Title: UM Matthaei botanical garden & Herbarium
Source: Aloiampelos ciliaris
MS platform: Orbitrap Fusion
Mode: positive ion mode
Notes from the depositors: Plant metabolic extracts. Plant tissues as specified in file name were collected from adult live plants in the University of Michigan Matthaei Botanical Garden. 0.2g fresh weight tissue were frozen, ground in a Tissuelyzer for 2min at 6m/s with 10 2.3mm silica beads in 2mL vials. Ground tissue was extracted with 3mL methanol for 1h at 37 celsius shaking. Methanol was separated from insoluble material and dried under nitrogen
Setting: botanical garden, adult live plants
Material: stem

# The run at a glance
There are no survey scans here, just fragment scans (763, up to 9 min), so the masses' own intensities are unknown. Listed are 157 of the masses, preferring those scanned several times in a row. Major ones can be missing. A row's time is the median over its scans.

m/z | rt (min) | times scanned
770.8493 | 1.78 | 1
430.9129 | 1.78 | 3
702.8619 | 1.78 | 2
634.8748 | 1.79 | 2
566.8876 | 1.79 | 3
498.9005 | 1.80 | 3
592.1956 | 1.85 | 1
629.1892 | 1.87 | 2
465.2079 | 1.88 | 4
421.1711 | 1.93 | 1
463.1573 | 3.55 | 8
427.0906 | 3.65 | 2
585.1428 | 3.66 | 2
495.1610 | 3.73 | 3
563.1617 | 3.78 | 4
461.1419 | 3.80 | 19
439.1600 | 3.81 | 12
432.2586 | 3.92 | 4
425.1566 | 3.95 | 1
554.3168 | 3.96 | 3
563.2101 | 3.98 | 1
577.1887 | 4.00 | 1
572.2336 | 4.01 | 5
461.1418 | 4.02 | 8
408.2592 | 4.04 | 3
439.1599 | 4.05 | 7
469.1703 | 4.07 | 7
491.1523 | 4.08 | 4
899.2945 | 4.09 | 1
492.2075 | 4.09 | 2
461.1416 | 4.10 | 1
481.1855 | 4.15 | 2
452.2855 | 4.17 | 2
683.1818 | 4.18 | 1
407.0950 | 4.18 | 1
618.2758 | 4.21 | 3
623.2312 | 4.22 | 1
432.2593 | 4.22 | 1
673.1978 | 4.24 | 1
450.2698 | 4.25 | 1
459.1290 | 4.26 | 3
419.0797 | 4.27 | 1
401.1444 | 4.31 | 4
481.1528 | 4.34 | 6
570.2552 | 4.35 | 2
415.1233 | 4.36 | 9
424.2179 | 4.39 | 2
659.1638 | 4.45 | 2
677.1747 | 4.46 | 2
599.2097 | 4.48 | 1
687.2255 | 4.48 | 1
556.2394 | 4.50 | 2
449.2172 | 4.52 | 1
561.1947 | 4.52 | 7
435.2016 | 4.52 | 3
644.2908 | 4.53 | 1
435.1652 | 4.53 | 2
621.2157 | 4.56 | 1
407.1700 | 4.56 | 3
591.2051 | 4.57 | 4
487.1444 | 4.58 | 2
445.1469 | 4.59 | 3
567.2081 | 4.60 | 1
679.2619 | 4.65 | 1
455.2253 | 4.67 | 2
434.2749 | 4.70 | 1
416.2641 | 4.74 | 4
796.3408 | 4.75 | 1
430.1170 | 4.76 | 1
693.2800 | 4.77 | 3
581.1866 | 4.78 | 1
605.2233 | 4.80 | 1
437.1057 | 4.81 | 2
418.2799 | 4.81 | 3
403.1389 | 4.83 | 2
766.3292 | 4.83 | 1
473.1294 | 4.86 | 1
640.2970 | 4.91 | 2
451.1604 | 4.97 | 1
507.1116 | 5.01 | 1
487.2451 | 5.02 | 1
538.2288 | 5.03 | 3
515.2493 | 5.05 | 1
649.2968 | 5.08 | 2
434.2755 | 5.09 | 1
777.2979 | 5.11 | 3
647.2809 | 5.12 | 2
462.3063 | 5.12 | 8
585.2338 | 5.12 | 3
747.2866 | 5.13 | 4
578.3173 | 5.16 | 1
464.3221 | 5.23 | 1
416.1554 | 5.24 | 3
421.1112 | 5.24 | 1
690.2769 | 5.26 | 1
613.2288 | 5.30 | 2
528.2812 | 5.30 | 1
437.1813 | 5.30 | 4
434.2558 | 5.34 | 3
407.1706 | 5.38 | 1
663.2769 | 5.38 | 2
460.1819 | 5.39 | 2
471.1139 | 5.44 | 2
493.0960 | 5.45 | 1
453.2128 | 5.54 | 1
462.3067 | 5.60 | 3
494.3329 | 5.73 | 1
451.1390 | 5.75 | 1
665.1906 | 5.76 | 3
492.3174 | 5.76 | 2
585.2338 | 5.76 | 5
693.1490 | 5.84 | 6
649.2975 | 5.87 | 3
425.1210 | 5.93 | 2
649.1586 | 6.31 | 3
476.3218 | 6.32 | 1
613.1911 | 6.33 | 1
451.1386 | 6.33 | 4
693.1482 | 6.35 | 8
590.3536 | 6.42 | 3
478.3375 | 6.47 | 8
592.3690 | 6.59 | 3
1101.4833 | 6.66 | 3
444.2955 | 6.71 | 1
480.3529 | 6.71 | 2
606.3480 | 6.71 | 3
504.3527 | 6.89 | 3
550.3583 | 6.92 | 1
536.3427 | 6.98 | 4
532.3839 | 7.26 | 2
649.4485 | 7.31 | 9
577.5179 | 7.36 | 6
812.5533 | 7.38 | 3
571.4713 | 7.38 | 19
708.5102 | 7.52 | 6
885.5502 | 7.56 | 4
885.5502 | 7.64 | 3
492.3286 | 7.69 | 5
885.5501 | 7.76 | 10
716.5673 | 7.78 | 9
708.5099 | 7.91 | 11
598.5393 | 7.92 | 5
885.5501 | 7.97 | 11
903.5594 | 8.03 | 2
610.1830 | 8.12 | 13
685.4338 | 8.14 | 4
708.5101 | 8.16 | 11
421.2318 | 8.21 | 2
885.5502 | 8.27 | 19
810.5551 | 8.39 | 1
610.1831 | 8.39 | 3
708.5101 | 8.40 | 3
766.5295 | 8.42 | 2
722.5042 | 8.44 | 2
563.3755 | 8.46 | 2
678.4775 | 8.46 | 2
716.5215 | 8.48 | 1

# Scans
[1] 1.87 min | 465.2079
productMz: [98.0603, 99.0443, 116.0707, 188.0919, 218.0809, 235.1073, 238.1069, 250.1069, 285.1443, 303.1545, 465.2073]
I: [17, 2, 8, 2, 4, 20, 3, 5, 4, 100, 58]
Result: [M+H]+ of C19H32N2O11; a weak lead is COC1=C(NC(CCC(N)=O)COC2OC(CO)C(O)C(O)C2O)CC(O)(CO)CC1=O or something close to it.
Peak assignments:
  465.2073 = precursor
  303.1545 = C13H23N2O6+ (C6H10O5 lost)
  285.1443 = C13H21N2O5+ (C6H12O6 lost)
  250.1069 = C13H16NO4+
  235.1073 = C12H15N2O3+
  116.0707 = C5H10NO2+
  98.0603 = C5H8NO+
Chance of each structure for C19H32N2O11 [M+H]+:
  COC1=C(NC(CCC(N)=O)COC2OC(CO)C(O)C(O)C2O)CC(O)(CO)CC1=O, p=38%
  COC1=C(NC(CCC(N)=O)COC2C(CO)OC(O)C(O)C2O)CC(O)(CO)CC1=O, p=18%
  COC1=C(NC(CO)CCC(N)=O)CC(CO)(OC2C(CO)OC(O)C(O)C2O)CC1=O, p=3%
  other, p=41%

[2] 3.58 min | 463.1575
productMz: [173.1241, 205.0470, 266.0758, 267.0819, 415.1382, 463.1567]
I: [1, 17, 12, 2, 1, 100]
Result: Tentatively COc1cc(C(O)C(CO)Oc2c(OC)cc(C(O)C(O)CO)cc2OC)ccc1O (C21H28O10, [M+Na]+).
Peak assignments:
  463.1567 = precursor
  415.1382 = C20H24NaO8+ (CH4O2 lost)
  266.0758 = C11H15NaO6+•
  205.0470 = C9H10NaO4+
Chance of each structure for C21H28O10 [M+Na]+:
  COc1cc(C(O)C(CO)Oc2c(OC)cc(C(O)C(O)CO)cc2OC)ccc1O, p=61%
  other, p=39%

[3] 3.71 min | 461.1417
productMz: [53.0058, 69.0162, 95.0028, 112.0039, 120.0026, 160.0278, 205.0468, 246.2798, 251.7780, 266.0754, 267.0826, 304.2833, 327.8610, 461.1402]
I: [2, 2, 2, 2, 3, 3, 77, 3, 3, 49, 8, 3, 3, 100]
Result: Likely formula C21H26O10 ([M+Na]+, ion C21H26NaO10+). Another ion of the same compound would help confirm this.
Peak assignments:
  461.1402 = precursor
  266.0754 = C11H15NaO6+•
  205.0468 = C9H10NaO4+

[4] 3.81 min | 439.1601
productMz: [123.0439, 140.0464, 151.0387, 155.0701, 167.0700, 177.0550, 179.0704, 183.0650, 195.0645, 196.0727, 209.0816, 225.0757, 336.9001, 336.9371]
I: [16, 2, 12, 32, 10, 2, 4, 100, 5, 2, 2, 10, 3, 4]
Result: Comes out with scan 3, and the two masses fit one molecule, C21H26O10, as [M+Na]+ there and [M+H]+ here. That would make the ion C21H27O10+.
Peak assignments:
  225.0757 = C11H13O5+
  195.0645 = C10H11O4+
  183.0650 = C9H11O4+
  179.0704 = C10H11O3+
  167.0700 = C9H11O3+
  155.0701 = C8H11O3+
  151.0387 = C8H7O3+
  123.0439 = C7H7O2+
Chance of each structure for C21H26O10 [M+H]+:
  COc1cc(C(O)C(CO)Oc2c(OC)cc(C(=O)CO)cc2OC)cc(OC)c1O (in silico), p=19%
  other, p=81%

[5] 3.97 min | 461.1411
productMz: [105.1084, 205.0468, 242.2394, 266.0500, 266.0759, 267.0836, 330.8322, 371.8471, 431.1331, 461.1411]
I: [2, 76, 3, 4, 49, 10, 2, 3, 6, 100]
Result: Likely formula C21H26O10 ([M+Na]+, ion C21H26NaO10+).
Peak assignments:
  461.1411 = precursor
  431.1331 = C20H24NaO9+ (CH2O lost)
  267.0836 = C11H16NaO6+ (C10H10O4 lost)
  266.0759 = C11H15NaO6+•
  205.0468 = C9H10NaO4+
Chance of each structure for C21H26O10 [M+Na]+:
  COc1cc(C(=O)C(CO)Oc2c(OC)cc(C(O)C(O)CO)cc2OC)ccc1O (in silico), p=23%
  other, p=77%

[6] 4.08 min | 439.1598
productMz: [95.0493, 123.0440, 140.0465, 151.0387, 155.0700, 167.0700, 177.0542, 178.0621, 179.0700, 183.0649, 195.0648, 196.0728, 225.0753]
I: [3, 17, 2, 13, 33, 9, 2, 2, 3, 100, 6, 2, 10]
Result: Elutes with scan 5, and together they fit one molecule, C21H26O10, as [M+Na]+ there and [M+H]+ here. That would make the ion C21H27O10+.
Peak assignments:
  225.0753 = C11H13O5+
  195.0648 = C10H11O4+
  183.0649 = C9H11O4+
  167.0700 = C9H11O3+
  155.0700 = C8H11O3+
  151.0387 = C8H7O3+
  123.0440 = C7H7O2+
Chance of each structure for C21H26O10 [M+H]+:
  COc1cc(C(O)C(CO)Oc2c(OC)cc(C(=O)CO)cc2OC)cc(OC)c1O (in silico), p=19%
  other, p=81%

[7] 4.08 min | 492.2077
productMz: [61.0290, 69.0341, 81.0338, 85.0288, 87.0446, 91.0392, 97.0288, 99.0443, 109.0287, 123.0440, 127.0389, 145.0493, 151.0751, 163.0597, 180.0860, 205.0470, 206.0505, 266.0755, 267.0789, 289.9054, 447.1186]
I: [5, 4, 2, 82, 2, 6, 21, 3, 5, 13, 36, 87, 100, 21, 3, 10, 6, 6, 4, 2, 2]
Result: [M+NH4]+ of C21H30O12; probably C=CCc1ccc(OC2OC(COC3OC(CO)C(O)C(O)C3O)C(O)C(O)C2O)c(O)c1 or a near isomer. Class: Organooxygen compounds.
Peak assignments:
  163.0597 = C6H11O5+
  151.0751 = C9H11O2+
  145.0493 = C6H9O4+
  127.0389 = C6H7O3+
  123.0440 = C7H7O2+
  109.0287 = C6H5O2+
  97.0288 = C5H5O2+
  91.0392 = C3H7O3+
  85.0288 = C4H5O2+
  61.0290 = C2H5O2+

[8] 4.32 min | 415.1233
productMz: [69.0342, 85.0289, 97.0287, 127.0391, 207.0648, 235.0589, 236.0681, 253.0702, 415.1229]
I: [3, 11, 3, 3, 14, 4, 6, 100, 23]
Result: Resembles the [M+H]+ spectrum of Prim-O-glucosylcimifugin (COc1c2c(cc3oc(COC4OC(CO)C(O)C(O)C4O)cc(=O)c13)OC(C(C)(C)O)C2, m/z 469.1704); the precursor differs by -C4H6. 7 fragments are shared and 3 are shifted. Ion C18H23O11+, neutral C18H22O11. The formula is firmer than the structure.
Peak assignments:
  415.1229 = precursor
  253.0702 = C12H13O6+ (C6H10O5 lost)
  207.0648 = C11H11O4+
  127.0391 = C6H7O3+
  97.0287 = C5H5O2+
  85.0289 = C4H5O2+
  69.0342 = C4H5O+

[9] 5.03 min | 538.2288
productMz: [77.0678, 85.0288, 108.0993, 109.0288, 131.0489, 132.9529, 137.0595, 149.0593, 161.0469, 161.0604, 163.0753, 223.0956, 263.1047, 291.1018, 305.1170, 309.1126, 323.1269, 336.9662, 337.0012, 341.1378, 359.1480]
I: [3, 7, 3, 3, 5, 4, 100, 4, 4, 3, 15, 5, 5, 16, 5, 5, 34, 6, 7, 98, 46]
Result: [M+NH4]+ of C26H32O11; a weak lead is Matairesinoside, COc1cc(CC2COC(=O)C2Cc2ccc(OC3OC(CO)C(O)C(O)C3O)c(OC)c2)ccc1O or something close to it. Class: Lignan glycosides.
Peak assignments:
  359.1480 = C20H23O6+ (C6H13NO5 lost)
  341.1378 = C20H21O5+ (C6H15NO6 lost)
  291.1018 = C19H15O3+
  223.0956 = C12H15O4+
  163.0753 = C10H11O2+
  137.0595 = C8H9O2+
  131.0489 = C9H7O+
  85.0288 = C4H5O2+

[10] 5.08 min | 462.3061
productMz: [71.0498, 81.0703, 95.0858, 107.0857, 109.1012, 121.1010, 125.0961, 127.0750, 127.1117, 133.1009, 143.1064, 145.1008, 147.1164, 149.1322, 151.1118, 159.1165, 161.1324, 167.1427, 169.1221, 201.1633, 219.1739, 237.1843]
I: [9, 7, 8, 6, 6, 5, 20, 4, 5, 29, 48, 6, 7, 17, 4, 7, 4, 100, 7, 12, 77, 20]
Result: Likely formula C23H40O8 ([M+NH4]+, ion C23H44NO8+).
Peak assignments:
  237.1843 = C15H25O2+
  219.1739 = C15H23O+
  201.1633 = C15H21+
  169.1221 = C10H17O2+
  167.1427 = C11H19O+
  159.1165 = C12H15+
  151.1118 = C10H15O+
  149.1322 = C11H17+
  147.1164 = C11H15+
  145.1008 = C11H13+
  143.1064 = C8H15O2+
  133.1009 = C10H13+
  127.1117 = C8H15O+
  127.0750 = C7H11O2+
  125.0961 = C8H13O+
  121.1010 = C9H13+
  109.1012 = C8H13+
  107.0857 = C8H11+
  95.0858 = C7H11+
  81.0703 = C6H9+
  71.0498 = C4H7O+

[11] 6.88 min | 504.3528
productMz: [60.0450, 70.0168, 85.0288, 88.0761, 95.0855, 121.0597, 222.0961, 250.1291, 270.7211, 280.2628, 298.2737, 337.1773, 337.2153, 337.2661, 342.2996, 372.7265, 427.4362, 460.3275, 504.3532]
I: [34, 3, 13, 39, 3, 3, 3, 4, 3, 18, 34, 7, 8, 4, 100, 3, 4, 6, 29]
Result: Likely the lipid HexCer 20:1;O2 (C26H49NO8, [M+H]+). This scan alone may not settle the call.
Peak assignments:
  504.3532 = precursor
  460.3275 = C24H46NO7+ (C2H4O lost)
  342.2996 = C20H40NO3+ (C6H10O5 lost)
  298.2737 = C18H36NO2+
  280.2628 = C18H34NO+
  88.0761 = C4H10NO+
  85.0288 = C4H5O2+
  60.0450 = C2H6NO+

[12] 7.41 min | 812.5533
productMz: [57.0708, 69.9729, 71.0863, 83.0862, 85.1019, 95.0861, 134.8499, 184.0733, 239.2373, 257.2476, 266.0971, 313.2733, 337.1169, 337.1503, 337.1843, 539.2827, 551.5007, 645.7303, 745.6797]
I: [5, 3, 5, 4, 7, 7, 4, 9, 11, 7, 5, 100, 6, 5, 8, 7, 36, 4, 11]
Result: SQDG 16:0_16:0, C41H78O12S, [M+NH4]+; sulfoquinovosyldiacylglycerol by its class-specific fragments.
Peak assignments:
  337.1503 = C14H25O9+
  313.2733 = C19H37O3+
  266.0971 = C20H12N+
  257.2476 = C16H33O2+
  239.2373 = C16H31O+
  95.0861 = C7H11+
  85.1019 = C6H13+
  83.0862 = C6H11+
  71.0863 = C5H11+
  57.0708 = C4H9+

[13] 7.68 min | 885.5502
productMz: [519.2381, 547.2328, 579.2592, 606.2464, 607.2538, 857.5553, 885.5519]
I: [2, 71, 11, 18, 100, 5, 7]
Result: [M+H]+ of C55H72N4O6; a weak lead is Pheophytin-b, C=Cc1c(C)c2cc3nc(c4c5[nH]c(cc6nc(cc1[nH]2)C(C=O)=C6CC)c(C)c5C(=O)C4C(=O)OC)C(CCC(=O)OCC=C(C)CCCC(C)CCCC(C)CCCC(C)C)C3C or something close to it. Class: Tetrapyrroles and derivatives.
Peak assignments:
  885.5519 = precursor
  857.5553 = C54H73N4O5+ (CO lost)
  607.2538 = C35H35N4O6+
  606.2464 = C35H34N4O6+•
  579.2592 = C34H35N4O5+
  547.2328 = C33H31N4O4+

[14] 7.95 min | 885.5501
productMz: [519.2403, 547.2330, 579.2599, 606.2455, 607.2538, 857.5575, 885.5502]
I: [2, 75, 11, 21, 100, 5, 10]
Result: [M+H]+ of C55H72N4O6; a weak lead is Pheophytin-b, C=Cc1c(C)c2cc3nc(c4c5[nH]c(cc6nc(cc1[nH]2)C(C=O)=C6CC)c(C)c5C(=O)C4C(=O)OC)C(CCC(=O)OCC=C(C)CCCC(C)CCCC(C)CCCC(C)C)C3C or something close to it. Class: Tetrapyrroles and derivatives.
Peak assignments:
  885.5502 = precursor
  857.5575 = C54H73N4O5+ (CO lost)
  607.2538 = C35H35N4O6+
  606.2455 = C35H34N4O6+•
  579.2599 = C34H35N4O5+
  547.2330 = C33H31N4O4+

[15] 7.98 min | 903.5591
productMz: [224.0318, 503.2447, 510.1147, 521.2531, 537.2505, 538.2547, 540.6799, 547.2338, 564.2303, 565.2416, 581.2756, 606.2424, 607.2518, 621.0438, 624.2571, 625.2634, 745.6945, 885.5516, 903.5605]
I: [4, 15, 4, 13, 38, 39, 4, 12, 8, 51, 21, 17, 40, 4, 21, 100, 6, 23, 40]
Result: [M+H]+ of C55H74N4O7; a weak lead is C=Cc1c(C)c2cc3nc(c4c5nc(cc6[nH]c(cc1[nH]2)c(C)c6CC)C(C)=C5C(=O)OC4(O)C(=O)OC)C(CCC(=O)OCC=C(C)CCCC(C)CCCC(C)CCCC(C)C)C3C or something close to it. Class: Tetrapyrroles and derivatives.
Peak assignments:
  903.5605 = precursor
  885.5516 = C55H73N4O6+ (H2O lost)
  625.2634 = C35H37N4O7+
  624.2571 = C35H36N4O7+•
  581.2756 = C34H37N4O5+
  547.2338 = C33H31N4O4+
  538.2547 = C29H36N3O7+
  537.2505 = C32H33N4O4+

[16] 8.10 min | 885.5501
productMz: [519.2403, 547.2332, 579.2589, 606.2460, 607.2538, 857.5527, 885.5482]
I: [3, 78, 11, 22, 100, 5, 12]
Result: [M+H]+ of C55H72N4O6; a weak lead is Pheophytin-b, C=Cc1c(C)c2cc3nc(c4c5[nH]c(cc6nc(cc1[nH]2)C(C=O)=C6CC)c(C)c5C(=O)C4C(=O)OC)C(CCC(=O)OCC=C(C)CCCC(C)CCCC(C)CCCC(C)C)C3C or something close to it. Class: Tetrapyrroles and derivatives.
Peak assignments:
  885.5482 = precursor
  607.2538 = C35H35N4O6+
  606.2460 = C35H34N4O6+•
  579.2589 = C34H35N4O5+
  547.2332 = C33H31N4O4+

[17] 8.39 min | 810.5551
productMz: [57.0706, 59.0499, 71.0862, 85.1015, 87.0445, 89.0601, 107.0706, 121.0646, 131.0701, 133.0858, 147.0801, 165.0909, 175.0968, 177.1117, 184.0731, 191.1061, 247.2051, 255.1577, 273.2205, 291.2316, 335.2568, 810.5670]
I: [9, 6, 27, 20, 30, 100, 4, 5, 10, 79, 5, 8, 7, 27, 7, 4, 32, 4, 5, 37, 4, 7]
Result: [M+NH4]+ of C41H76O14; a weak lead is CCCCCCCCCc1ccc(OCCOCCOCCOCCOCCOCCOCCOCCOCCOCCOCCOCCOCCO)cc1 or something close to it.
Peak assignments:
  810.5670 = precursor
  335.2568 = C21H35O3+
  291.2316 = C19H31O2+
  273.2205 = C19H29O+
  247.2051 = C17H27O+
  191.1061 = C12H15O2+
  177.1117 = C8H17O4+
  175.0968 = C8H15O4+
  165.0909 = C10H13O2+
  147.0801 = C10H11O+
  133.0858 = C6H13O3+
  131.0701 = C6H11O3+
  121.0646 = C8H9O+
  107.0706 = C4H11O3+
  89.0601 = C4H9O2+
  87.0445 = C4H7O2+
  85.1015 = C6H13+
  71.0862 = C5H11+
  59.0499 = C3H7O+
  57.0706 = C4H9+
Chance of each structure for C41H76O14 [M+NH4]+:
  CCCCCCCCCc1ccc(OCCOCCOCCOCCOCCOCCOCCOCCOCCOCCOCCOCCOCCO)cc1, p=23%
  CCCCCCC(C)(C)c1ccc(OCCOCCOCCOCCOCCOCCOCCOCCOCCOCCOCCOCCOCCO)cc1, p=5%
  CCC(C)CCC(CC)c1ccc(OCCOCCOCCOCCOCCOCCOCCOCCOCCOCCOCCOCCOCCO)cc1, p=5%
  CCCCCC(C)(CC)c1ccc(OCCOCCOCCOCCOCCOCCOCCOCCOCCOCCOCCOCCOCCO)cc1, p=3%
  other, p=64%

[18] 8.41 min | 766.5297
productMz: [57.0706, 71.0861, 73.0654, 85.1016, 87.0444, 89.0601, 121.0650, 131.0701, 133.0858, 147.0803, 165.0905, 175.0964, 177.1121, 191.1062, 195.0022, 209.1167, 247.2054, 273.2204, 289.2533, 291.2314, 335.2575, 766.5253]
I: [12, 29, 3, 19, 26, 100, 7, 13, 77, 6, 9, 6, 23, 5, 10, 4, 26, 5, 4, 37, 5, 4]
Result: [M+NH4]+ of C39H72O13; a weak lead is CCCCCCCCCc1ccc(OCCOCCOCCOCCOCCOCCOCCOCCOCCOCCOCCOCCO)cc1 or something close to it.
Peak assignments:
  766.5253 = precursor
  335.2575 = C21H35O3+
  291.2314 = C19H31O2+
  273.2204 = C19H29O+
  247.2054 = C17H27O+
  209.1167 = C12H17O3+
  191.1062 = C12H15O2+
  177.1121 = C8H17O4+
  175.0964 = C8H15O4+
  165.0905 = C10H13O2+
  147.0803 = C10H11O+
  133.0858 = C6H13O3+
  131.0701 = C6H11O3+
  121.0650 = C8H9O+
  89.0601 = C4H9O2+
  87.0444 = C4H7O2+
  85.1016 = C6H13+
  71.0861 = C5H11+
  57.0706 = C4H9+
Chance of each structure for C39H72O13 [M+NH4]+:
  CCCCCCCCCc1ccc(OCCOCCOCCOCCOCCOCCOCCOCCOCCOCCOCCOCCO)cc1, p=33%
  CCCCCCC(C)(C)c1ccc(OCCOCCOCCOCCOCCOCCOCCOCCOCCOCCOCCOCCO)cc1, p=4%
  other, p=63%

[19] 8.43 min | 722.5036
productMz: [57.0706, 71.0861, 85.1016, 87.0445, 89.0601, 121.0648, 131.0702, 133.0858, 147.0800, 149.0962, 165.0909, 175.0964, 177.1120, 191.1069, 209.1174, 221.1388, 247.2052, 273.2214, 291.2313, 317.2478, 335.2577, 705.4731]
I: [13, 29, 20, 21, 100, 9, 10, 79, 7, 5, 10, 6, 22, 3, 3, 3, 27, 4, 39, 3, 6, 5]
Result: [M+NH4]+ of C37H68O12; a weak lead is CCCCCCCCCc1ccc(OCCOCCOCCOCCOCCOCCOCCOCCOCCOCCOCCO)cc1 or something close to it. Class: Phenol ethers.
Peak assignments:
  335.2577 = C21H35O3+
  291.2313 = C19H31O2+
  273.2214 = C19H29O+
  247.2052 = C17H27O+
  177.1120 = C8H17O4+
  175.0964 = C8H15O4+
  165.0909 = C10H13O2+
  149.0962 = C10H13O+
  147.0800 = C10H11O+
  133.0858 = C6H13O3+
  131.0702 = C6H11O3+
  121.0648 = C8H9O+
  89.0601 = C4H9O2+
  87.0445 = C4H7O2+
  85.1016 = C6H13+
  71.0861 = C5H11+
  57.0706 = C4H9+
Chance of each structure for C37H68O12 [M+NH4]+:
  CCCCCCCCCc1ccc(OCCOCCOCCOCCOCCOCCOCCOCCOCCOCCOCCO)cc1, p=37%
  CCCCCCC(C)(C)c1ccc(OCCOCCOCCOCCOCCOCCOCCOCCOCCOCCOCCO)cc1, p=11%
  CCC(C)CCC(CC)c1ccc(OCCOCCOCCOCCOCCOCCOCCOCCOCCOCCOCCO)cc1, p=6%
  other, p=46%

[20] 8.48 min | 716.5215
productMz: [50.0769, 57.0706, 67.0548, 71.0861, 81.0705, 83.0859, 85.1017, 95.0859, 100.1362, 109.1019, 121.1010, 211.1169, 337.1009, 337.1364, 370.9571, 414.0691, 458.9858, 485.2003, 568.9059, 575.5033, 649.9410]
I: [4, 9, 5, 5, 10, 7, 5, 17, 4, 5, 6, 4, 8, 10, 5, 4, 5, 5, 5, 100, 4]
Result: [M+H]+ of PE 34:2, C39H74NO8P (rule-based lipid annotation).
Peak assignments:
  575.5033 = C37H67O4+ (C2H8NO4P lost)
  121.1010 = C9H13+
  109.1019 = C8H13+
  95.0859 = C7H11+
  85.1017 = C6H13+
  83.0859 = C6H11+
  81.0705 = C6H9+
  71.0861 = C5H11+
  67.0548 = C5H7+
  57.0706 = C4H9+

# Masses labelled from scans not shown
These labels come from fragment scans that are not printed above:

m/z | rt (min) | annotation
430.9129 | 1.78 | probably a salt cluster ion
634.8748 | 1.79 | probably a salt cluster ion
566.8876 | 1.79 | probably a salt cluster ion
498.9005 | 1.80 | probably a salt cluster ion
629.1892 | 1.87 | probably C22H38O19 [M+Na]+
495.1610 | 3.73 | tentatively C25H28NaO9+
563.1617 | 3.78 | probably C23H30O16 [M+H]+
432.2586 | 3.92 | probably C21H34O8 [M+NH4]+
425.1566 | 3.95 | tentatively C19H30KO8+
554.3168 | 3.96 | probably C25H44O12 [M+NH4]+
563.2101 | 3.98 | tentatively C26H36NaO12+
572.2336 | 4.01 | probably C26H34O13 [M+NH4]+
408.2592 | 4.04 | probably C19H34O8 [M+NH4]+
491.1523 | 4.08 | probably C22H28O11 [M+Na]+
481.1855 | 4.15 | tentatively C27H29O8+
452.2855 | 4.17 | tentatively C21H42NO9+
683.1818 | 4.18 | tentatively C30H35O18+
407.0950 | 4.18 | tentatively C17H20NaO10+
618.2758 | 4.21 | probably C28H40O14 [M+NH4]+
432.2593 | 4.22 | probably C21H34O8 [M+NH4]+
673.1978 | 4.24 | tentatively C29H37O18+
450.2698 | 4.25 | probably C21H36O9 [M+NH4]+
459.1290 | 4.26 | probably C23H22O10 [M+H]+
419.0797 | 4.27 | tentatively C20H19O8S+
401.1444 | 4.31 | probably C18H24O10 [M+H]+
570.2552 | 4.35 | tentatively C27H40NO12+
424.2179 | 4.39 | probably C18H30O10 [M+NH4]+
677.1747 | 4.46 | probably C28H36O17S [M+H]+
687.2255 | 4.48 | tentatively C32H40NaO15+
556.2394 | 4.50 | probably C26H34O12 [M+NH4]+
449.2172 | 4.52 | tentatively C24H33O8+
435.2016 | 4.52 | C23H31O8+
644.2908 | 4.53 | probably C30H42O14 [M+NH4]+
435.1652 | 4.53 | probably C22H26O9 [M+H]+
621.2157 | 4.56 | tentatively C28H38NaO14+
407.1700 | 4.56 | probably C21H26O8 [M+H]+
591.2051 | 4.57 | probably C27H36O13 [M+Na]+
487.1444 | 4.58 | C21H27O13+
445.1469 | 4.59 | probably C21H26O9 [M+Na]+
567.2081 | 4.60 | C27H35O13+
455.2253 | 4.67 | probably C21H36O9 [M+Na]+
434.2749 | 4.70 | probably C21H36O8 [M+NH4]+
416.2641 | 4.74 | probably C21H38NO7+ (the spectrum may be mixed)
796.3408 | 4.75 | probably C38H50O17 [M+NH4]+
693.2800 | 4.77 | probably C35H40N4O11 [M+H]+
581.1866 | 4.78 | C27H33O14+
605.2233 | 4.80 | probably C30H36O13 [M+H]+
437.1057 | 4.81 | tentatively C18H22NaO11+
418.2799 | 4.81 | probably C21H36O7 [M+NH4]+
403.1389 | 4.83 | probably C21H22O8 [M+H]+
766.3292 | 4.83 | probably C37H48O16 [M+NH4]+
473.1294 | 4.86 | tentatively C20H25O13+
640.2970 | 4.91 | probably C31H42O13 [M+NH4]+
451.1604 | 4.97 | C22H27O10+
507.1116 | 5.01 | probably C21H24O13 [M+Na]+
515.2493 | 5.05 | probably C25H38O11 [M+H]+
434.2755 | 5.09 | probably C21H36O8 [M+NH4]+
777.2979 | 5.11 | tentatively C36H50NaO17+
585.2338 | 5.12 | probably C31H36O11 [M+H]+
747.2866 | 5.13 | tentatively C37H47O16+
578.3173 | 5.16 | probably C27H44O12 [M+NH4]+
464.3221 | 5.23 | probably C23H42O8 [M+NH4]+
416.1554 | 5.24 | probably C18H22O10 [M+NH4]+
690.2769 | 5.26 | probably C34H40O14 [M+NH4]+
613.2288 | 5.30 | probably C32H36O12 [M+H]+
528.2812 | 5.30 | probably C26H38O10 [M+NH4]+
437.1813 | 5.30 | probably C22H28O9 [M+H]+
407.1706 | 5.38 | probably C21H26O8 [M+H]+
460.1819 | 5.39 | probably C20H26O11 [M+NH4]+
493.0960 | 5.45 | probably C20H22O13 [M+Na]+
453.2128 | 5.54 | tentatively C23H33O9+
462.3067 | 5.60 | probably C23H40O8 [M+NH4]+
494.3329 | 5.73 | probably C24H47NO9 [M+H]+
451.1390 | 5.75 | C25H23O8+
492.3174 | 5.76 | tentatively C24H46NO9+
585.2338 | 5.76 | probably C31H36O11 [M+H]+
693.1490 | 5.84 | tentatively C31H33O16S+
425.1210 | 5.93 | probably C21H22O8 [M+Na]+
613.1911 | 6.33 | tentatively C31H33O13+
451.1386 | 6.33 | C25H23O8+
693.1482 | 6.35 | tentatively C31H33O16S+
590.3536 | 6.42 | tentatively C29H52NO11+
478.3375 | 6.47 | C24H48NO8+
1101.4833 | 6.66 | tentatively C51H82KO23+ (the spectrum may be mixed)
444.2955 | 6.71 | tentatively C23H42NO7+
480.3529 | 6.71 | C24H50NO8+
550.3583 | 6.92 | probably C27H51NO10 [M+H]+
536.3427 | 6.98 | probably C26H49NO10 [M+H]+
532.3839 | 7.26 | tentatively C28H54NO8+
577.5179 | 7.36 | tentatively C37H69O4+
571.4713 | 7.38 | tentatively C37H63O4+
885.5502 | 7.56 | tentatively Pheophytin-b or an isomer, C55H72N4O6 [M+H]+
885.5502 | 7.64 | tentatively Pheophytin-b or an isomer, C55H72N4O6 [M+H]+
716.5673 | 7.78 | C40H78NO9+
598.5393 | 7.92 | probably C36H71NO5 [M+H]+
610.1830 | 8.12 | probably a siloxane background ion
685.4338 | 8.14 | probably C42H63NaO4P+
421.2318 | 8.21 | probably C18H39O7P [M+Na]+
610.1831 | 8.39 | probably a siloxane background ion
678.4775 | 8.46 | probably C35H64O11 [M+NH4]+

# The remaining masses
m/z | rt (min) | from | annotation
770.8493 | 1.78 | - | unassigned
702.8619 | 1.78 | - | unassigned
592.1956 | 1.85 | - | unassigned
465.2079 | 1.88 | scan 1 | tentatively COC1=C(NC(CCC(N)=O)COC2OC(CO)C(O)C(O)C2O)CC(O)(CO)CC1=O or an isomer, C19H32N2O11 [M+H]+
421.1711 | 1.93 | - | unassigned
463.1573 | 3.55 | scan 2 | tentatively COc1cc(C(O)C(CO)Oc2c(OC)cc(C(O)C(O)CO)cc2OC)ccc1O, C21H28O10 [M+Na]+
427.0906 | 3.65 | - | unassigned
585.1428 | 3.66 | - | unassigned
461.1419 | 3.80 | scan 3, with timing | probably [M+Na]+ of the molecule that gives 439.1600 (C21H26O10)
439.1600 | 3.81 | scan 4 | probably C21H26O10 [M+H]+
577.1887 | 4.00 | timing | probably [M+Na]+ of the molecule that gives 572.2336 (C26H34O13)
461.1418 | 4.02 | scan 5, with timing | probably [M+Na]+ of the molecule that gives 439.1599 (C21H26O10)
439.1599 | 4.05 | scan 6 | probably C21H26O10 [M+H]+
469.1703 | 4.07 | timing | probably [M+H]+ of the molecule that gives 491.1523 (C22H28O11)
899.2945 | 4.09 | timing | probably [2M+Na]+ of the molecule that gives 439.1599 (C21H26O10)
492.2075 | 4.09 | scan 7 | likely C=CCc1ccc(OC2OC(COC3OC(CO)C(O)C(O)C3O)C(O)C(O)C2O)c(O)c1 or an isomer, C21H30O12 [M+NH4]+
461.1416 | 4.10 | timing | probably [M+Na]+ of the molecule that gives 439.1599 (C21H26O10)
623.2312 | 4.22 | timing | probably [M+Na]+ of the molecule that gives 618.2758 (C28H40O14)
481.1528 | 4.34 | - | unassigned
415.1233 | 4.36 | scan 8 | probably C18H22O11 [M+H]+
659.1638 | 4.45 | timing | probably [M+H-H2O]+ of the molecule that gives 677.1747 (C28H36O17S)
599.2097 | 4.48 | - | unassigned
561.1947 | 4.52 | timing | probably [M+Na]+ of the molecule that gives 556.2394 (C26H34O12)
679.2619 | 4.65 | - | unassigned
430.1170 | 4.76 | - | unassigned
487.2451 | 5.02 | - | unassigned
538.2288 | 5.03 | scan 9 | tentatively Matairesinoside or an isomer, C26H32O11 [M+NH4]+
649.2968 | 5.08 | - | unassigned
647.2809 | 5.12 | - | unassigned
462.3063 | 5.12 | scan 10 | probably C23H40O8 [M+NH4]+
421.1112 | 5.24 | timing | probably [M+Na]+ of the molecule that gives 416.1554 (C18H22O10)
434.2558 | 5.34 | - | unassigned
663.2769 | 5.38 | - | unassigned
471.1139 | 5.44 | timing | probably [M+H]+ of the molecule that gives 493.0960 (C20H22O13)
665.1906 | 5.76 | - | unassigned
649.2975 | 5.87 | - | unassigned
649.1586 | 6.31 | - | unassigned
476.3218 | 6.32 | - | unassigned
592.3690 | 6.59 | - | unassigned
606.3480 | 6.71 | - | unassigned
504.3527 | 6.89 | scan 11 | likely HexCer 20:1;O2, C26H49NO8 [M+H]+
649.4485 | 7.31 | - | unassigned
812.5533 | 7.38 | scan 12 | SQDG 16:0_16:0, C41H78O12S [M+NH4]+
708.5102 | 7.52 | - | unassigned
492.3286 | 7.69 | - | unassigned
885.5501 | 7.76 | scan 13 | tentatively Pheophytin-b or an isomer, C55H72N4O6 [M+H]+
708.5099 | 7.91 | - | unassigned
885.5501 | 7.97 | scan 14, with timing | tentatively Pheophytin-b or an isomer, C55H72N4O6 [M+H]+, though it may just be [M+H-H2O]+ of the molecule that gives 903.5594 (C55H74N4O7)
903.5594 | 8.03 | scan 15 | tentatively C=Cc1c(C)c2cc3nc(c4c5nc(cc6[nH]c(cc1[nH]2)c(C)c6CC)C(C)=C5C(=O)OC4(O)C(=O)OC)C(CCC(=O)OCC=C(C)CCCC(C)CCCC(C)CCCC(C)C)C3C or an isomer, C55H74N4O7 [M+H]+
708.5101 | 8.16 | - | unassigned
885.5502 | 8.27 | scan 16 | tentatively Pheophytin-b or an isomer, C55H72N4O6 [M+H]+
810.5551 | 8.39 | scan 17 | tentatively CCCCCCCCCc1ccc(OCCOCCOCCOCCOCCOCCOCCOCCOCCOCCOCCOCCOCCO)cc1 or an isomer, C41H76O14 [M+NH4]+, usually a lab contaminant
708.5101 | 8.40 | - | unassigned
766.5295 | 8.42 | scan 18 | tentatively CCCCCCCCCc1ccc(OCCOCCOCCOCCOCCOCCOCCOCCOCCOCCOCCOCCO)cc1 or an isomer, C39H72O13 [M+NH4]+, usually a lab contaminant
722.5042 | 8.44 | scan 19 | tentatively CCCCCCCCCc1ccc(OCCOCCOCCOCCOCCOCCOCCOCCOCCOCCOCCO)cc1 or an isomer, C37H68O12 [M+NH4]+, usually a lab contaminant
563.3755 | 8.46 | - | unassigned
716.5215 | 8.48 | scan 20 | PE 34:2, C39H74NO8P [M+H]+

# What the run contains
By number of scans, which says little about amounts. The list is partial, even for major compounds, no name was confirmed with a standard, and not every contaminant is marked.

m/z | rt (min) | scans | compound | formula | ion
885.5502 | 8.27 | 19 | tentatively Pheophytin-b or an isomer | C55H72N4O6 | [M+H]+
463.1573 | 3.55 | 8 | tentatively COc1cc(C(O)C(CO)Oc2c(OC)cc(C(O)C(O)CO)cc2OC)ccc1O | C21H28O10 | [M+Na]+
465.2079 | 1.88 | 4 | tentatively COC1=C(NC(CCC(N)=O)COC2OC(CO)C(O)C(O)C2O)CC(O)(CO)CC1=O or an isomer | C19H32N2O11 | [M+H]+
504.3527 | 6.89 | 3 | likely HexCer 20:1;O2 | C26H49NO8 | [M+H]+
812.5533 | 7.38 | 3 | SQDG 16:0_16:0 | C41H78O12S | [M+NH4]+
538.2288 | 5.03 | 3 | tentatively Matairesinoside or an isomer | C26H32O11 | [M+NH4]+
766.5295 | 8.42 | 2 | tentatively CCCCCCCCCc1ccc(OCCOCCOCCOCCOCCOCCOCCOCCOCCOCCOCCOCCO)cc1 or an isomer, usually a lab contaminant | C39H72O13 | [M+NH4]+
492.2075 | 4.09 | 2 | likely C=CCc1ccc(OC2OC(COC3OC(CO)C(O)C(O)C3O)C(O)C(O)C2O)c(O)c1 or an isomer | C21H30O12 | [M+NH4]+
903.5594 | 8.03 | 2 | tentatively C=Cc1c(C)c2cc3nc(c4c5nc(cc6[nH]c(cc1[nH]2)c(C)c6CC)C(C)=C5C(=O)OC4(O)C(=O)OC)C(CCC(=O)OCC=C(C)CCCC(C)CCCC(C)CCCC(C)C)C3C or an isomer | C55H74N4O7 | [M+H]+
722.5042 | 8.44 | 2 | tentatively CCCCCCCCCc1ccc(OCCOCCOCCOCCOCCOCCOCCOCCOCCOCCOCCO)cc1 or an isomer, usually a lab contaminant | C37H68O12 | [M+NH4]+
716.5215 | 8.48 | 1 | PE 34:2 | C39H74NO8P | [M+H]+
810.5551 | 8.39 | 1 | tentatively CCCCCCCCCc1ccc(OCCOCCOCCOCCOCCOCCOCCOCCOCCOCCOCCOCCOCCO)cc1 or an isomer, usually a lab contaminant | C41H76O14 | [M+NH4]+